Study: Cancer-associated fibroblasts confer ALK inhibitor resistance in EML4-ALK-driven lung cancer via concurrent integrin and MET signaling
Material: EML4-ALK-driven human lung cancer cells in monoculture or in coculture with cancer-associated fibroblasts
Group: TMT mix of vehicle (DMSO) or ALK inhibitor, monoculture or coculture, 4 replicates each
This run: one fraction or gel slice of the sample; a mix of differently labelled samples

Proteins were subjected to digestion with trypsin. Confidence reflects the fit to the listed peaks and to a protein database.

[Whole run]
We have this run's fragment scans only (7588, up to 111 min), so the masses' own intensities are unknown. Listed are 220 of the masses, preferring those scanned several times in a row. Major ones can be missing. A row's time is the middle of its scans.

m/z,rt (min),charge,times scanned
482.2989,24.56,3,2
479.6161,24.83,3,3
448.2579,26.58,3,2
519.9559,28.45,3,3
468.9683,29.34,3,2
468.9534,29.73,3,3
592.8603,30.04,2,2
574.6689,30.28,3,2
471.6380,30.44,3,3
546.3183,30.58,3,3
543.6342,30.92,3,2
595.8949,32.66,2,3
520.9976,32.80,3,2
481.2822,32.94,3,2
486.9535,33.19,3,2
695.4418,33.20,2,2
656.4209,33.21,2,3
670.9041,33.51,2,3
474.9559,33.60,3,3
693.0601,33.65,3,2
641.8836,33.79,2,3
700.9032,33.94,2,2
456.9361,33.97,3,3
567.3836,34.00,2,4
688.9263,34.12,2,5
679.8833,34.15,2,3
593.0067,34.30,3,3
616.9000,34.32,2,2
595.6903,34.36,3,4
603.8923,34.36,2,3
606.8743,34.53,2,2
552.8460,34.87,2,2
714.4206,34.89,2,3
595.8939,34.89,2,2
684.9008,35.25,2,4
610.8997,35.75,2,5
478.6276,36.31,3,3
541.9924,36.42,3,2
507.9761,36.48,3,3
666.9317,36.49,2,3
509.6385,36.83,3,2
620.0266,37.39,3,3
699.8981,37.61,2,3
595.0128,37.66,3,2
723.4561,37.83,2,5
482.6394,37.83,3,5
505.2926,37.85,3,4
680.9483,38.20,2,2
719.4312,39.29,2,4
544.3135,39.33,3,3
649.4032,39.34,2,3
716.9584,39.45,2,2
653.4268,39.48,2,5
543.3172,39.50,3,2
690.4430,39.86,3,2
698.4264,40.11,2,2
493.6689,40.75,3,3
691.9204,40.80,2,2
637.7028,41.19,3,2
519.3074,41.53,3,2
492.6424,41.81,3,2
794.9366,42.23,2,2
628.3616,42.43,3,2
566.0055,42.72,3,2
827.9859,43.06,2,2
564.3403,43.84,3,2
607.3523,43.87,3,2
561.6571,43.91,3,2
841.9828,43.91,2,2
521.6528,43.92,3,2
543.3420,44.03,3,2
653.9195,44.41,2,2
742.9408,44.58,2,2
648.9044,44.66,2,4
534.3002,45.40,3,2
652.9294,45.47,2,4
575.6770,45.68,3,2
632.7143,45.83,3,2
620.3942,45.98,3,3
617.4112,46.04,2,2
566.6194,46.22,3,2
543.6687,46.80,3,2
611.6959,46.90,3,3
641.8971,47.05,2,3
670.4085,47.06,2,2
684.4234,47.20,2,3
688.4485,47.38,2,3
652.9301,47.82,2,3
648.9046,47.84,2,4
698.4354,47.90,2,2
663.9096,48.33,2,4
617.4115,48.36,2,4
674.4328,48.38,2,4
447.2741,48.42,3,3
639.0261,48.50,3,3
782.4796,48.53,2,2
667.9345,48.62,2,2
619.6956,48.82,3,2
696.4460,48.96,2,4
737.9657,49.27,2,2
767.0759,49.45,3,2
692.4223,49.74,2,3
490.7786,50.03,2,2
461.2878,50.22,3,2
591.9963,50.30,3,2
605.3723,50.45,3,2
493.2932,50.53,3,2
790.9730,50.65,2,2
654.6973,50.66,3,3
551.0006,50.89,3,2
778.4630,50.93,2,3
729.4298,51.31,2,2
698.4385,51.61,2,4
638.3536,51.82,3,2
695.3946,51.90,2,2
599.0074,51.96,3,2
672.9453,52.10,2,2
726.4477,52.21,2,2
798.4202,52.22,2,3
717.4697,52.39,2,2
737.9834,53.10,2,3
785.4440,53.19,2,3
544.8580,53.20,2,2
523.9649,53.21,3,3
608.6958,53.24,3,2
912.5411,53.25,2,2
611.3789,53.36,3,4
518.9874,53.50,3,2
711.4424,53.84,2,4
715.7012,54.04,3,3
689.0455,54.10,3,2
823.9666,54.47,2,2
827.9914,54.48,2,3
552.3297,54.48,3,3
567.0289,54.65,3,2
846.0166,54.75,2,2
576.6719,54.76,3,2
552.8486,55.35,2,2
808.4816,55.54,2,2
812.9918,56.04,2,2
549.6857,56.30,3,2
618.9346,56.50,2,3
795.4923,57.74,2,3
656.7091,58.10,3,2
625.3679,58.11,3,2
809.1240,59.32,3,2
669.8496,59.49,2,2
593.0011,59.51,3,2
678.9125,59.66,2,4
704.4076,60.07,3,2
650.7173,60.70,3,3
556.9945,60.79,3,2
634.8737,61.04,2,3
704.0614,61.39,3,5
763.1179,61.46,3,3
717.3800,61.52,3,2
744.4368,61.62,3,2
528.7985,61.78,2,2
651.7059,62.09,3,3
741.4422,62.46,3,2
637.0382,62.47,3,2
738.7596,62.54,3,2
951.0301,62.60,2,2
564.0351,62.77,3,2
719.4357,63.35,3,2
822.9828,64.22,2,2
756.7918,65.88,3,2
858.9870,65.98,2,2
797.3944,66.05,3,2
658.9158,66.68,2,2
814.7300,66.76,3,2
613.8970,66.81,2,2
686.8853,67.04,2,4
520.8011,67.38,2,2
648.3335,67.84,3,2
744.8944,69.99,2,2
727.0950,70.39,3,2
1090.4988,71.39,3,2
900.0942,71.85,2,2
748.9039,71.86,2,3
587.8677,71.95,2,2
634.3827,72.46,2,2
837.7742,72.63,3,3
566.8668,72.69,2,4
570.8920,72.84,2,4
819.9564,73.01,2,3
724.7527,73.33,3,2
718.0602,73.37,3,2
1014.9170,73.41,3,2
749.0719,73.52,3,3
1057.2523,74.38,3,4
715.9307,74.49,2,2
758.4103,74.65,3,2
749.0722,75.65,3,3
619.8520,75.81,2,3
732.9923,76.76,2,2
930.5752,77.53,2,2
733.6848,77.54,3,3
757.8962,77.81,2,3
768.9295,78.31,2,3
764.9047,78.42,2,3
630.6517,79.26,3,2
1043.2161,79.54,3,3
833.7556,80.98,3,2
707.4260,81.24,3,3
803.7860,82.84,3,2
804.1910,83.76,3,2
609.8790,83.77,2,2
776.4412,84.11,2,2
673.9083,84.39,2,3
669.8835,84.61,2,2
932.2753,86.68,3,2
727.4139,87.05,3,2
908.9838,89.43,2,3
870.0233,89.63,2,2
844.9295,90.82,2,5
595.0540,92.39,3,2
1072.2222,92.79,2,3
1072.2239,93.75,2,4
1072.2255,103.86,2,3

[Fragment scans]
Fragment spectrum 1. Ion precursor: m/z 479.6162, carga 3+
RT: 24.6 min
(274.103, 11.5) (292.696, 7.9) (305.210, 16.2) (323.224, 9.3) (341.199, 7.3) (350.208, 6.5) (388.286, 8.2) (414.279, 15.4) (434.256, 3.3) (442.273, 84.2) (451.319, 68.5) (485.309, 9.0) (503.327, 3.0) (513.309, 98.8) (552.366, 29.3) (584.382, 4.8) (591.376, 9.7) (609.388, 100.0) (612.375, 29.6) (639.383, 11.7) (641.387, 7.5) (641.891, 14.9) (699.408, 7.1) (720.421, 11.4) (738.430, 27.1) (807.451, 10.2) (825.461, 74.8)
Call: (tmtpro)-HAVSEGTK(tmtpro) (prob. 99%)
Ion assignments: y1 451.319, y2 552.366, y3 609.388, y4 738.430, y5 825.461, b1 442.273, b2 513.309, b3 612.375, b4 699.408, b4^2 350.208, y3-18 591.376, y4-18 720.421, y5-18 807.451, a1 414.279, a3 584.382, internal SEG 274.103

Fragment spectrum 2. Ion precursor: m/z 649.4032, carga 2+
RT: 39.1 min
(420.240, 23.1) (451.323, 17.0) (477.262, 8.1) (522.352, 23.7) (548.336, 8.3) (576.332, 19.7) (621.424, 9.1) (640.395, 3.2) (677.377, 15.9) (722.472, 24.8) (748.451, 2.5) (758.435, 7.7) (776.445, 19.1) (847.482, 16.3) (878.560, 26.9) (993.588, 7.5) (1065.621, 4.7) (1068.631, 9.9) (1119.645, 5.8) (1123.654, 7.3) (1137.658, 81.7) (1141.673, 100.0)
Call: (tmtpro)-DGVTVAK(tmtpro) (prob. 99%)
Ion assignments: y1 451.323, y2 522.352, y3 621.424, y4 722.472, y6 878.560, b1 420.240, b2 477.262, b3 576.332, b4 677.377, b5 776.445, b6 847.482, b5-18 758.435, a3 548.336, a5 748.451, precursor-18^2 640.395

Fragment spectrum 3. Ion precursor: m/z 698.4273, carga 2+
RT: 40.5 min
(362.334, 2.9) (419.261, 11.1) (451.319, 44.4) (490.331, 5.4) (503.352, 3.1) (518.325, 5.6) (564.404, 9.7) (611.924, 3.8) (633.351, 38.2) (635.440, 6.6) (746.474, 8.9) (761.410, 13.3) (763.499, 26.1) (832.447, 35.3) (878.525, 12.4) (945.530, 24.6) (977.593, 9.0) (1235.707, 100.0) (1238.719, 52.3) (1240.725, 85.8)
Call: (tmtpro)-NVDQAIK(tmtpro) (prob. 99%)
Ion assignments: y1 451.319, y2 564.404, y3 635.440, y4 763.499, y5 878.525, y6 977.593, b1 419.261, b2 518.325, b3 633.351, b4 761.410, b5 832.447, b6 945.530, y4-17 746.474, a2 490.331

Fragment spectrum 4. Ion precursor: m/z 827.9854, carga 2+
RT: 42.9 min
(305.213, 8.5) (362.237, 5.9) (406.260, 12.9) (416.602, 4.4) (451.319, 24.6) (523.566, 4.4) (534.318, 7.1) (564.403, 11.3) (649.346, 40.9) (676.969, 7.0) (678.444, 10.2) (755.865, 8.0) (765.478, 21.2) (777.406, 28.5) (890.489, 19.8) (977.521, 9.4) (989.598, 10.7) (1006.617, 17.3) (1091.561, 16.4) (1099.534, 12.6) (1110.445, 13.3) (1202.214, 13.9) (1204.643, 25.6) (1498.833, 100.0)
Call: (tmtpro)-TQDQISNIK(tmtpro) (prob. 99%)
Ion assignments: y1 451.319, y2 564.403, y3 678.444, y4 765.478, y6 1006.617, b1 406.260, b2 534.318, b3 649.346, b4 777.406, b5 890.489, b6 977.521, b7 1091.561, b8 1204.643, y6-17 989.598, intact tag 305.213

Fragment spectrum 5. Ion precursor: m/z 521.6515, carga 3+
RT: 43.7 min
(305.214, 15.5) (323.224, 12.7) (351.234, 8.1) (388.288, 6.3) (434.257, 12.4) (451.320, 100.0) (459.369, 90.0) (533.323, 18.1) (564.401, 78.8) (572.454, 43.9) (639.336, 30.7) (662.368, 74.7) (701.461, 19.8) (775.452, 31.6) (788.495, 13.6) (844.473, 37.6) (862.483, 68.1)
Call: (tmtpro)-EVEISHLK(tmtpro) (prob. 99%)
Ion assignments: y1 451.320, y2 564.401, y3 701.461, y3^2 351.234, y4 788.495, b1 434.257, b2 533.323, b3 662.368, b4 775.452, b5 862.483, b5-18 844.473, intact tag 305.214

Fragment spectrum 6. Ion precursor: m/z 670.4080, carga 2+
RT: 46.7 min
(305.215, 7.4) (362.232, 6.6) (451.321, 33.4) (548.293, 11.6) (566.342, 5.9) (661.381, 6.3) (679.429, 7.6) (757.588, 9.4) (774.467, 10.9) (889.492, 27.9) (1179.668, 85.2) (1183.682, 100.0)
Call: (tmtpro)-GGELLDK(tmtpro) (prob. 99%)
Ion assignments: y1 451.321, y2 566.342, y3 679.429, b1 362.232, b3 548.293, b4 661.381, b5 774.467, b6 889.492, intact tag 305.215

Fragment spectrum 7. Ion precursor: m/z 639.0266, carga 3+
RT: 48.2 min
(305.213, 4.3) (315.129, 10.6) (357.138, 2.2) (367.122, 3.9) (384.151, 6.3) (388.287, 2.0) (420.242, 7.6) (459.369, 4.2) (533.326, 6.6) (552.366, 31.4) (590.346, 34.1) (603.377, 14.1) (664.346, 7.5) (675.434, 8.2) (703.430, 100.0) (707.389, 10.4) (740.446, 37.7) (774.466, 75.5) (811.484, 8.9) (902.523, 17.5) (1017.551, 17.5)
Call: (tmtpro)-DLGLAQDSATSTK(tmtpro) (prob. 99%)
Ion assignments: y2 552.366, y4 740.446, y5 811.484, b1 420.242, b2 533.326, b3 590.346, b4 703.430, b5 774.466, b6 902.523, b7 1017.551, a4 675.434, internal AQD 315.129, intact tag 305.213

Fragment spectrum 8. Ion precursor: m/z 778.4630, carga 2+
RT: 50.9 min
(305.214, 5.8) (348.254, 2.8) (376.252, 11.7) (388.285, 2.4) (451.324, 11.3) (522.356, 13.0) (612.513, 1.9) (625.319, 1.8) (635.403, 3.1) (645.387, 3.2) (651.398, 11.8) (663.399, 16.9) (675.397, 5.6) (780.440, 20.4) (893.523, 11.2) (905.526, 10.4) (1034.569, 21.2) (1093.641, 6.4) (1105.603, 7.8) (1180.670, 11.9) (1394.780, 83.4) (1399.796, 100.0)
Call: (tmtpro)-ASSLIEEAK(tmtpro) (prob. 99%)
Ion assignments: y1 451.324, y2 522.356, y3 651.398, y4 780.440, y5 893.523, y7 1093.641, y8 1180.670, b1 376.252, b4 663.399, b6 905.526, b7 1034.569, b8 1105.603, b4-18 645.387, a1 348.254, a4 635.403, intact tag 305.214

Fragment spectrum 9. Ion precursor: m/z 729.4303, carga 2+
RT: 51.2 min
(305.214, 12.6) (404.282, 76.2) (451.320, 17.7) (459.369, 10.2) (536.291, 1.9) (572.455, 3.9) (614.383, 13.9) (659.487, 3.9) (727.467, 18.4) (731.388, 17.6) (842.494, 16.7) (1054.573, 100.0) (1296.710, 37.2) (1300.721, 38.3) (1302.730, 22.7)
Call: (tmtpro)-VPDDIYK(tmtpro) (prob. 99%)
Ion assignments: y1 451.320, y2 614.383, y3 727.467, y4 842.494, y6 1054.573, b1 404.282, b4 731.388, intact tag 305.214

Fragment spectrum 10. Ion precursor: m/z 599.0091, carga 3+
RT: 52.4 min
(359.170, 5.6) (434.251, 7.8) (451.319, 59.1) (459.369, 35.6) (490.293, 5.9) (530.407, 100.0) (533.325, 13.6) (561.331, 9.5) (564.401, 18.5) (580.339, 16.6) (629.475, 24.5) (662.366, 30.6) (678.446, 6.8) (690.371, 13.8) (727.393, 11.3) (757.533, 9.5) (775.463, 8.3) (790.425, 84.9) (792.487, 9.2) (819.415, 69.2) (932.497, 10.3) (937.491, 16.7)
Call: (tmtpro)-ANAEELANNLK(tmtpro) (prob. 99%)
Ion assignments: y1 451.319, y2 564.401, y3 678.446, y4 792.487, b2 490.293, b3 561.331, b4 690.371, b5 819.415, b6 932.497, y4-17 775.463

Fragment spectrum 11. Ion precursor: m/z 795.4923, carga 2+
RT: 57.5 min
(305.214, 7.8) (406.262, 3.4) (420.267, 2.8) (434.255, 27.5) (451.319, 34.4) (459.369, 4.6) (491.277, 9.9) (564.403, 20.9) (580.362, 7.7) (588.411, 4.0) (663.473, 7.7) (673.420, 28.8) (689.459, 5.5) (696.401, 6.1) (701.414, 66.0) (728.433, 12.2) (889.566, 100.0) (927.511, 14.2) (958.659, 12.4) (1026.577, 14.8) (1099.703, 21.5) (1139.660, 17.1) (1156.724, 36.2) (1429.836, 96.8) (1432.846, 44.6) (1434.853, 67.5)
Call: (tmtpro)-EGPIPEVLK(tmtpro) (prob. 99%)
Ion assignments: y1 451.319, y2 564.403, y3 663.473, y5 889.566, y7 1099.703, y8 1156.724, b1 434.255, b2 491.277, b4 701.414, b6 927.511, b7 1026.577, b8 1139.660, a1 406.262, a4 673.420, intact tag 305.214

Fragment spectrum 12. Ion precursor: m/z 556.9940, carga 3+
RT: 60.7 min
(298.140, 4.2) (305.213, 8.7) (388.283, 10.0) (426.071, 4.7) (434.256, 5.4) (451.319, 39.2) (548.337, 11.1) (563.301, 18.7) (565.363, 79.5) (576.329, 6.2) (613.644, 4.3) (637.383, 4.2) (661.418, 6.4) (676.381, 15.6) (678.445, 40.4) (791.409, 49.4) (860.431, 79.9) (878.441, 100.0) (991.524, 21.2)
Call: (tmtpro)-EEIDSILNK(tmtpro) (prob. 99%)
Ion assignments: y1 451.319, y2 565.363, y3 678.445, b1 434.256, b2 563.301, b3 676.381, b4 791.409, b5 878.441, b6 991.524, y2-17 548.337, y3-17 661.418, b5-18 860.431, intact tag 305.213

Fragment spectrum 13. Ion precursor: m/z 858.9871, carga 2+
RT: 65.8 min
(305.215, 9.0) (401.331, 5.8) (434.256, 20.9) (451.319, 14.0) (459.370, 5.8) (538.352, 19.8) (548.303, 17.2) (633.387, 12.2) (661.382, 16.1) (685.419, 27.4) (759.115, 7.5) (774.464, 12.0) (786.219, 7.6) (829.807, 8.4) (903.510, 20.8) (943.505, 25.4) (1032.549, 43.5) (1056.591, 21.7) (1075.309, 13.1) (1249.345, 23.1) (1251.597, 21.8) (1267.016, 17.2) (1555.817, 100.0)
Call: (tmtpro)-ENILEEFSK(tmtpro) (prob. 99%)
Ion assignments: y1 451.319, y2 538.352, y3 685.419, y5 943.505, y6 1056.591, b1 434.256, b2 548.303, b3 661.382, b4 774.464, b5 903.510, b6 1032.549, a3 633.387, intact tag 305.215

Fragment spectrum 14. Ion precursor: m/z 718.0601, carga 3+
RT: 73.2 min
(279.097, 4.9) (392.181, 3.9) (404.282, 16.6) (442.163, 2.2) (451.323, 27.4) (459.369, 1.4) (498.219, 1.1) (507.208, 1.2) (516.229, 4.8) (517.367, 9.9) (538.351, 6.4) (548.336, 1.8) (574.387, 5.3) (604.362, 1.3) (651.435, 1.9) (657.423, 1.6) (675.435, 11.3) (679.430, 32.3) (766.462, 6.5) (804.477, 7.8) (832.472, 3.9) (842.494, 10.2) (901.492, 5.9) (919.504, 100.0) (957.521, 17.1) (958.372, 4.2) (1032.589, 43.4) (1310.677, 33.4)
Call: (tmtpro)-VLGTEDLYDYIDK(tmtpro) (prob. 99%)
Ion assignments: y1 451.323, y3 679.430, y4 842.494, y5 957.521, b1 404.282, b2 517.367, b3 574.387, b4 675.435, b5 804.477, b6 919.504, b7 1032.589, b9 1310.677, y2-18 548.336, b4-18 657.423, b6-18 901.492, internal YD 279.097, internal DLY 392.181, internal YDY 442.163, internal DLYD 507.208

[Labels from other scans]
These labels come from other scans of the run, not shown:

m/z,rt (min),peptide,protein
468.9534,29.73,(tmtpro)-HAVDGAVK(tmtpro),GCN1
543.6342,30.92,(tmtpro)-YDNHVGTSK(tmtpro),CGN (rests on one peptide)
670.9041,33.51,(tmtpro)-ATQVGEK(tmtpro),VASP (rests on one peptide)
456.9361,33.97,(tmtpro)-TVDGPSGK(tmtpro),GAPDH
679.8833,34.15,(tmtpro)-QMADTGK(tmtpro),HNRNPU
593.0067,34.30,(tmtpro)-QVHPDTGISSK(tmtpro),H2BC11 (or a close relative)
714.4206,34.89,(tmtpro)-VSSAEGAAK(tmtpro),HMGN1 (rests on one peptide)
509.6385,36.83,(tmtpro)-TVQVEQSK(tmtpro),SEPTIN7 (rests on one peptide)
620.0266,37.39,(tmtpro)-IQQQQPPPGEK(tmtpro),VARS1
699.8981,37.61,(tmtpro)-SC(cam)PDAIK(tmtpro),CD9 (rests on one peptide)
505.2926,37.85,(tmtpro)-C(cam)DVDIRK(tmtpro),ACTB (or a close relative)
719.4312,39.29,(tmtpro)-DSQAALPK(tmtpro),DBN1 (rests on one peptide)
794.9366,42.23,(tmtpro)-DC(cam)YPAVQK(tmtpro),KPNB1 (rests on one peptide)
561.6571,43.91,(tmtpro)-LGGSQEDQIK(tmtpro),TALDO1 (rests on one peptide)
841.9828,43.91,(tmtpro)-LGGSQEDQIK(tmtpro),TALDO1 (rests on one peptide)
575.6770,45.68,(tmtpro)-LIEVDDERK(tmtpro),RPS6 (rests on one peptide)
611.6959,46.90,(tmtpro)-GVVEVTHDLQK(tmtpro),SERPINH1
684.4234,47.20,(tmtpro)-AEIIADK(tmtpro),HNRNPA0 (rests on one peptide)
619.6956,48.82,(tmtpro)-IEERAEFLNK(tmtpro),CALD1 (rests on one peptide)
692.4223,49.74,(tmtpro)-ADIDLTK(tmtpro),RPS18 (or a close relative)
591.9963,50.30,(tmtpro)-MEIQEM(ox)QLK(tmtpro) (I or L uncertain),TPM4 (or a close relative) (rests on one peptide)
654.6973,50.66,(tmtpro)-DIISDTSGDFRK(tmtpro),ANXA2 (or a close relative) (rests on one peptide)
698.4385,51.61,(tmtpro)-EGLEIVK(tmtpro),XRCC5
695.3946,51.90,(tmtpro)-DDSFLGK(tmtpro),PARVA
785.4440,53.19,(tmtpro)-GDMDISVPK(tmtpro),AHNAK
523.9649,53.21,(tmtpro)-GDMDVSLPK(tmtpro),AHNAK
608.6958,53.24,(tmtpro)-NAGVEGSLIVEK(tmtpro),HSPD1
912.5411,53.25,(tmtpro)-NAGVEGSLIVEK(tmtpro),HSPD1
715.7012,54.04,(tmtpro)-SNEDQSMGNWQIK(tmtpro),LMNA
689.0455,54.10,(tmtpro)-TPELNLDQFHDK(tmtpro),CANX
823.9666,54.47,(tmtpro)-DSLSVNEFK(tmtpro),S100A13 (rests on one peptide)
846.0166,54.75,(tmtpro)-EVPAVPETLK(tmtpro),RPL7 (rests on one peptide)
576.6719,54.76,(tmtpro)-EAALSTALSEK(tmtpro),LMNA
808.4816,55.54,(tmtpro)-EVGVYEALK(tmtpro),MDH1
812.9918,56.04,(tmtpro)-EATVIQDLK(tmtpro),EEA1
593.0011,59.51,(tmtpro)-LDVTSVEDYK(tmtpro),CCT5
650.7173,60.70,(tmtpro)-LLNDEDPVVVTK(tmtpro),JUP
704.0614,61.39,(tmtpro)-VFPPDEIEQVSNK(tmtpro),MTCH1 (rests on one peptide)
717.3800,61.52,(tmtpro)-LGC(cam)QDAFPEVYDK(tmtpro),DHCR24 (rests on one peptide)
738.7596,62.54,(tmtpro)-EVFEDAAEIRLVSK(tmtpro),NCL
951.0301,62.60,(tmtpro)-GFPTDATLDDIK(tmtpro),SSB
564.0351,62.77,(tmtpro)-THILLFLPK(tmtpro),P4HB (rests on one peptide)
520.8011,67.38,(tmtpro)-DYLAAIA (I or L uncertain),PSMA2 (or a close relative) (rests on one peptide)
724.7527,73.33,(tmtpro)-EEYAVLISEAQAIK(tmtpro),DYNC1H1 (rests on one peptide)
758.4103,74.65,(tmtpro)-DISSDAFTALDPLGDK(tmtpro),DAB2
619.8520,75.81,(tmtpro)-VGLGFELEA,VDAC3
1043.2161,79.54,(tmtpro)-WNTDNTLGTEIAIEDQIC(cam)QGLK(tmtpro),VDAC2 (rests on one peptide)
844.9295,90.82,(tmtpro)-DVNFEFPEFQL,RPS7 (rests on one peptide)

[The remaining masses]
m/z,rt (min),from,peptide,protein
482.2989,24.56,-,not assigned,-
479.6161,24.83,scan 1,(tmtpro)-HAVSEGTK(tmtpro),H2BC11 (or a close relative)
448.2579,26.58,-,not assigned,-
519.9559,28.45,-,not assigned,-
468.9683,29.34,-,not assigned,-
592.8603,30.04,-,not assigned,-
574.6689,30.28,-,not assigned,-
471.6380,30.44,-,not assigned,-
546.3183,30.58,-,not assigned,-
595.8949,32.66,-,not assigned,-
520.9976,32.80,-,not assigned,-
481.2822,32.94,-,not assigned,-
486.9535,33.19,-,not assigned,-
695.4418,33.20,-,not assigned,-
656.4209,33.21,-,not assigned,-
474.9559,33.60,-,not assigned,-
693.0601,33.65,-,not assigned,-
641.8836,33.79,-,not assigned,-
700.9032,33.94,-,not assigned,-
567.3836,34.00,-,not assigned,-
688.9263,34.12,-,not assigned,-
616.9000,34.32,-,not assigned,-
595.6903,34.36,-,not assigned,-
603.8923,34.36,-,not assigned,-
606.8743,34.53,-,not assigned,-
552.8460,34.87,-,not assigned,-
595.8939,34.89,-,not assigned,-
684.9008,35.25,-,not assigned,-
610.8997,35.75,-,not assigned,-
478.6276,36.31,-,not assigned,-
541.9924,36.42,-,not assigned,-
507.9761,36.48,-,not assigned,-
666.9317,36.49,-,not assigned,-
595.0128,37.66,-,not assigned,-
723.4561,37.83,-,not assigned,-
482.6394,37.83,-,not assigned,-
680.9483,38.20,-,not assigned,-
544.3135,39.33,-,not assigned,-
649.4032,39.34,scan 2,(tmtpro)-DGVTVAK(tmtpro),HSPD1
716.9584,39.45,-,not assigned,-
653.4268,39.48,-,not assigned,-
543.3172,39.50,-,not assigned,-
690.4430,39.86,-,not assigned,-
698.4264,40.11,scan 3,(tmtpro)-NVDQAIK(tmtpro),MACF1
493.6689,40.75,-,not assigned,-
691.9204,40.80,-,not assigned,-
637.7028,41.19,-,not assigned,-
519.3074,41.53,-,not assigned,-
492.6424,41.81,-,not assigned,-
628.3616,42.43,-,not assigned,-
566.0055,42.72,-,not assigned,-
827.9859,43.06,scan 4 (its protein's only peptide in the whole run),(tmtpro)-TQDQISNIK(tmtpro),LASP1 (rests on one peptide)
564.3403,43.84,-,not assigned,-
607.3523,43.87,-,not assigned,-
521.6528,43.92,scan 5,(tmtpro)-EVEISHLK(tmtpro),TRIP11
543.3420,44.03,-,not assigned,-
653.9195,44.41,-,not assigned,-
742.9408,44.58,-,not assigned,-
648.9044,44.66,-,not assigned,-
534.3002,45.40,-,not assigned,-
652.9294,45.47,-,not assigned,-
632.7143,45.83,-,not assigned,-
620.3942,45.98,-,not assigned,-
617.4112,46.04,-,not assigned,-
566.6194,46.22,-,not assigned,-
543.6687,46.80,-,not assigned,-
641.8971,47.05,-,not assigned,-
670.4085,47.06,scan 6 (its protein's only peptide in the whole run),(tmtpro)-GGELLDK(tmtpro),RPS6KA3 (or a close relative) (rests on one peptide)
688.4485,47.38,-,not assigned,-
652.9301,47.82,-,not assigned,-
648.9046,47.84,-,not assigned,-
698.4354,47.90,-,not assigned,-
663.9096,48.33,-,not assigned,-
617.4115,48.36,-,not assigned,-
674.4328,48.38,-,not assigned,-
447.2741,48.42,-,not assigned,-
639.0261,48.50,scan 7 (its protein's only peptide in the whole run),(tmtpro)-DLGLAQDSATSTK(tmtpro),HIBADH (rests on one peptide)
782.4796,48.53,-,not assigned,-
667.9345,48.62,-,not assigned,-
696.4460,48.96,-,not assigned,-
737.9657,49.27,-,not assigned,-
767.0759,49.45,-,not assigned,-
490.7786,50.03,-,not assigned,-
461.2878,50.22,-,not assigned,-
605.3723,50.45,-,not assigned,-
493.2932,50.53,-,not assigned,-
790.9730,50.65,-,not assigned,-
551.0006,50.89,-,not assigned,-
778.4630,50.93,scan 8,(tmtpro)-ASSLIEEAK(tmtpro),TLN1
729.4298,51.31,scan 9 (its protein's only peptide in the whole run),(tmtpro)-VPDDIYK(tmtpro),PSMD2 (rests on one peptide)
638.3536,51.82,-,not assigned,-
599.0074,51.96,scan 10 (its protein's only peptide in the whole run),(tmtpro)-ANAEELANNLK(tmtpro),DDX42 (rests on one peptide)
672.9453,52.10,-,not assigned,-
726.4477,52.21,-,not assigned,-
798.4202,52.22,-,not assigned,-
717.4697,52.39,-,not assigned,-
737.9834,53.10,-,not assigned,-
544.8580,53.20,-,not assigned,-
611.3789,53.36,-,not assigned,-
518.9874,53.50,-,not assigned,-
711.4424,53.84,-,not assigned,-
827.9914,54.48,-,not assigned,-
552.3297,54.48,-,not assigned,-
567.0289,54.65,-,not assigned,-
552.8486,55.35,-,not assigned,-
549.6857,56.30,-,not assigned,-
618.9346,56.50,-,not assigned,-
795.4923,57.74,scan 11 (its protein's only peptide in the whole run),(tmtpro)-EGPIPEVLK(tmtpro),CTSD (rests on one peptide)
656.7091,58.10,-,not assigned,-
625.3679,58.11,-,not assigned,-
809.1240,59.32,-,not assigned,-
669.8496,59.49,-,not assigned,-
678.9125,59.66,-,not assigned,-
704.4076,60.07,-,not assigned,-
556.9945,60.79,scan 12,(tmtpro)-EEIDSILNK(tmtpro),SMS
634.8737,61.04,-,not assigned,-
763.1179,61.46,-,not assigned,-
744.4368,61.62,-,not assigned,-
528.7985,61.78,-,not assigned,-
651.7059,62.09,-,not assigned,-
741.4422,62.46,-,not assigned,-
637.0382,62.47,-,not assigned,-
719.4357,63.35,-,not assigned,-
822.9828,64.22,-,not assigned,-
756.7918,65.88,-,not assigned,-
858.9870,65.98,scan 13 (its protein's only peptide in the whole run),(tmtpro)-ENILEEFSK(tmtpro),HNRNPR (rests on one peptide)
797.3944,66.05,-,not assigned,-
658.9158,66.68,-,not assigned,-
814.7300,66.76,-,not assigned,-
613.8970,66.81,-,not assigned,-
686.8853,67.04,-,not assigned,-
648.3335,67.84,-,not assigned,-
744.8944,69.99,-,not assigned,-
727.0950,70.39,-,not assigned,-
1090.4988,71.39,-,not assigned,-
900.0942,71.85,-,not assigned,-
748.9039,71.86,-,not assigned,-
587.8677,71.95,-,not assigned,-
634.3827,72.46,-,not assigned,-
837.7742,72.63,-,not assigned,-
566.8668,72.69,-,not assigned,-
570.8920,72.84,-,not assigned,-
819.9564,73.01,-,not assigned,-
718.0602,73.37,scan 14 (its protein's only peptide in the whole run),(tmtpro)-VLGTEDLYDYIDK(tmtpro),CSNK2A1 (rests on one peptide)
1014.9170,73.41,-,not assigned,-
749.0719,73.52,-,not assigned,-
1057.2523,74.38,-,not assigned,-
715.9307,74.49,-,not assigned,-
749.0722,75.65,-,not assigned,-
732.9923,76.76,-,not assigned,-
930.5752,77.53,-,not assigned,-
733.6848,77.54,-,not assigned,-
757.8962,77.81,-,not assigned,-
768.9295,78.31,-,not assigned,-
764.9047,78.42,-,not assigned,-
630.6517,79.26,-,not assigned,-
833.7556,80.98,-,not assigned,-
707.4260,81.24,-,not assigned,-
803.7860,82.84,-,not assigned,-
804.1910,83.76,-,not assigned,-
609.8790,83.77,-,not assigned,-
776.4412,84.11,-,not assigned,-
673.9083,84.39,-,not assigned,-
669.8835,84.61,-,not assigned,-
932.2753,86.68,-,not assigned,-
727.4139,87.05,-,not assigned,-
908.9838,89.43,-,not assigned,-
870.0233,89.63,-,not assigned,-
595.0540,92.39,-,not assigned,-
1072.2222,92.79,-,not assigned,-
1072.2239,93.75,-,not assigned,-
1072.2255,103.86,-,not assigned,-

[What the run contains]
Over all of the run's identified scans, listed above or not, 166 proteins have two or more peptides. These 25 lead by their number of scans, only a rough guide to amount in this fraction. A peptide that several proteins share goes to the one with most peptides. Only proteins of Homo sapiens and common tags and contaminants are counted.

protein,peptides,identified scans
"Neuroblast differentiation-associated protein AHNAK (AHNAK, Q09666)",15,28
"Glyceraldehyde-3-phosphate dehydrogenase (GAPDH, P04406)",3,13
"Filamin-A (FLNA, P21333)",5,10
"Prelamin-A/C (LMNA, P02545)",4,10
"60 kDa heat shock protein, mitochondrial (HSPD1, P10809)",3,10
"Microtubule-actin cross-linking factor 1, isoforms 1/2/3/4/5 (MACF1, Q9UPN3)",6,7
"Calnexin (CANX, P27824)",4,7
"Filamin-C (FLNC, Q14315)",3,7
"L-lactate dehydrogenase A chain (LDHA, P00338)",3,7
"Microtubule-associated protein 4 (MAP4, P27816)",3,7
"Utrophin (UTRN, P46939)",6,6
"Spectrin alpha chain, non-erythrocytic 1 (SPTAN1, Q13813)",5,6
"Plectin (PLEC, Q15149)",4,6
"Heat shock 70 kDa protein 4 (HSPA4, P34932)",4,6
"Malate dehydrogenase, cytoplasmic (MDH1, P40925)",3,6
"Spermine synthase (SMS, P52788)",2,6
"Acetyl-CoA acetyltransferase, mitochondrial (ACAT1, P24752)",2,6
"Integrin alpha-2 (ITGA2, P17301)",5,5
"Laminin subunit beta-1 (LAMB1, P07942)",4,5
"Malate dehydrogenase, mitochondrial (MDH2, P40926)",4,5
"Peroxisomal multifunctional enzyme type 2 (HSD17B4, P51659)",4,5
"Profilin-1 (PFN1, P07737)",3,5
"Actin, cytoplasmic 1 (ACTB, P60709) (or a close relative)",3,5
"Leucine--tRNA ligase, cytoplasmic (LARS1, Q9P2J5)",3,5
"Stress-induced-phosphoprotein 1 (STIP1, P31948)",3,5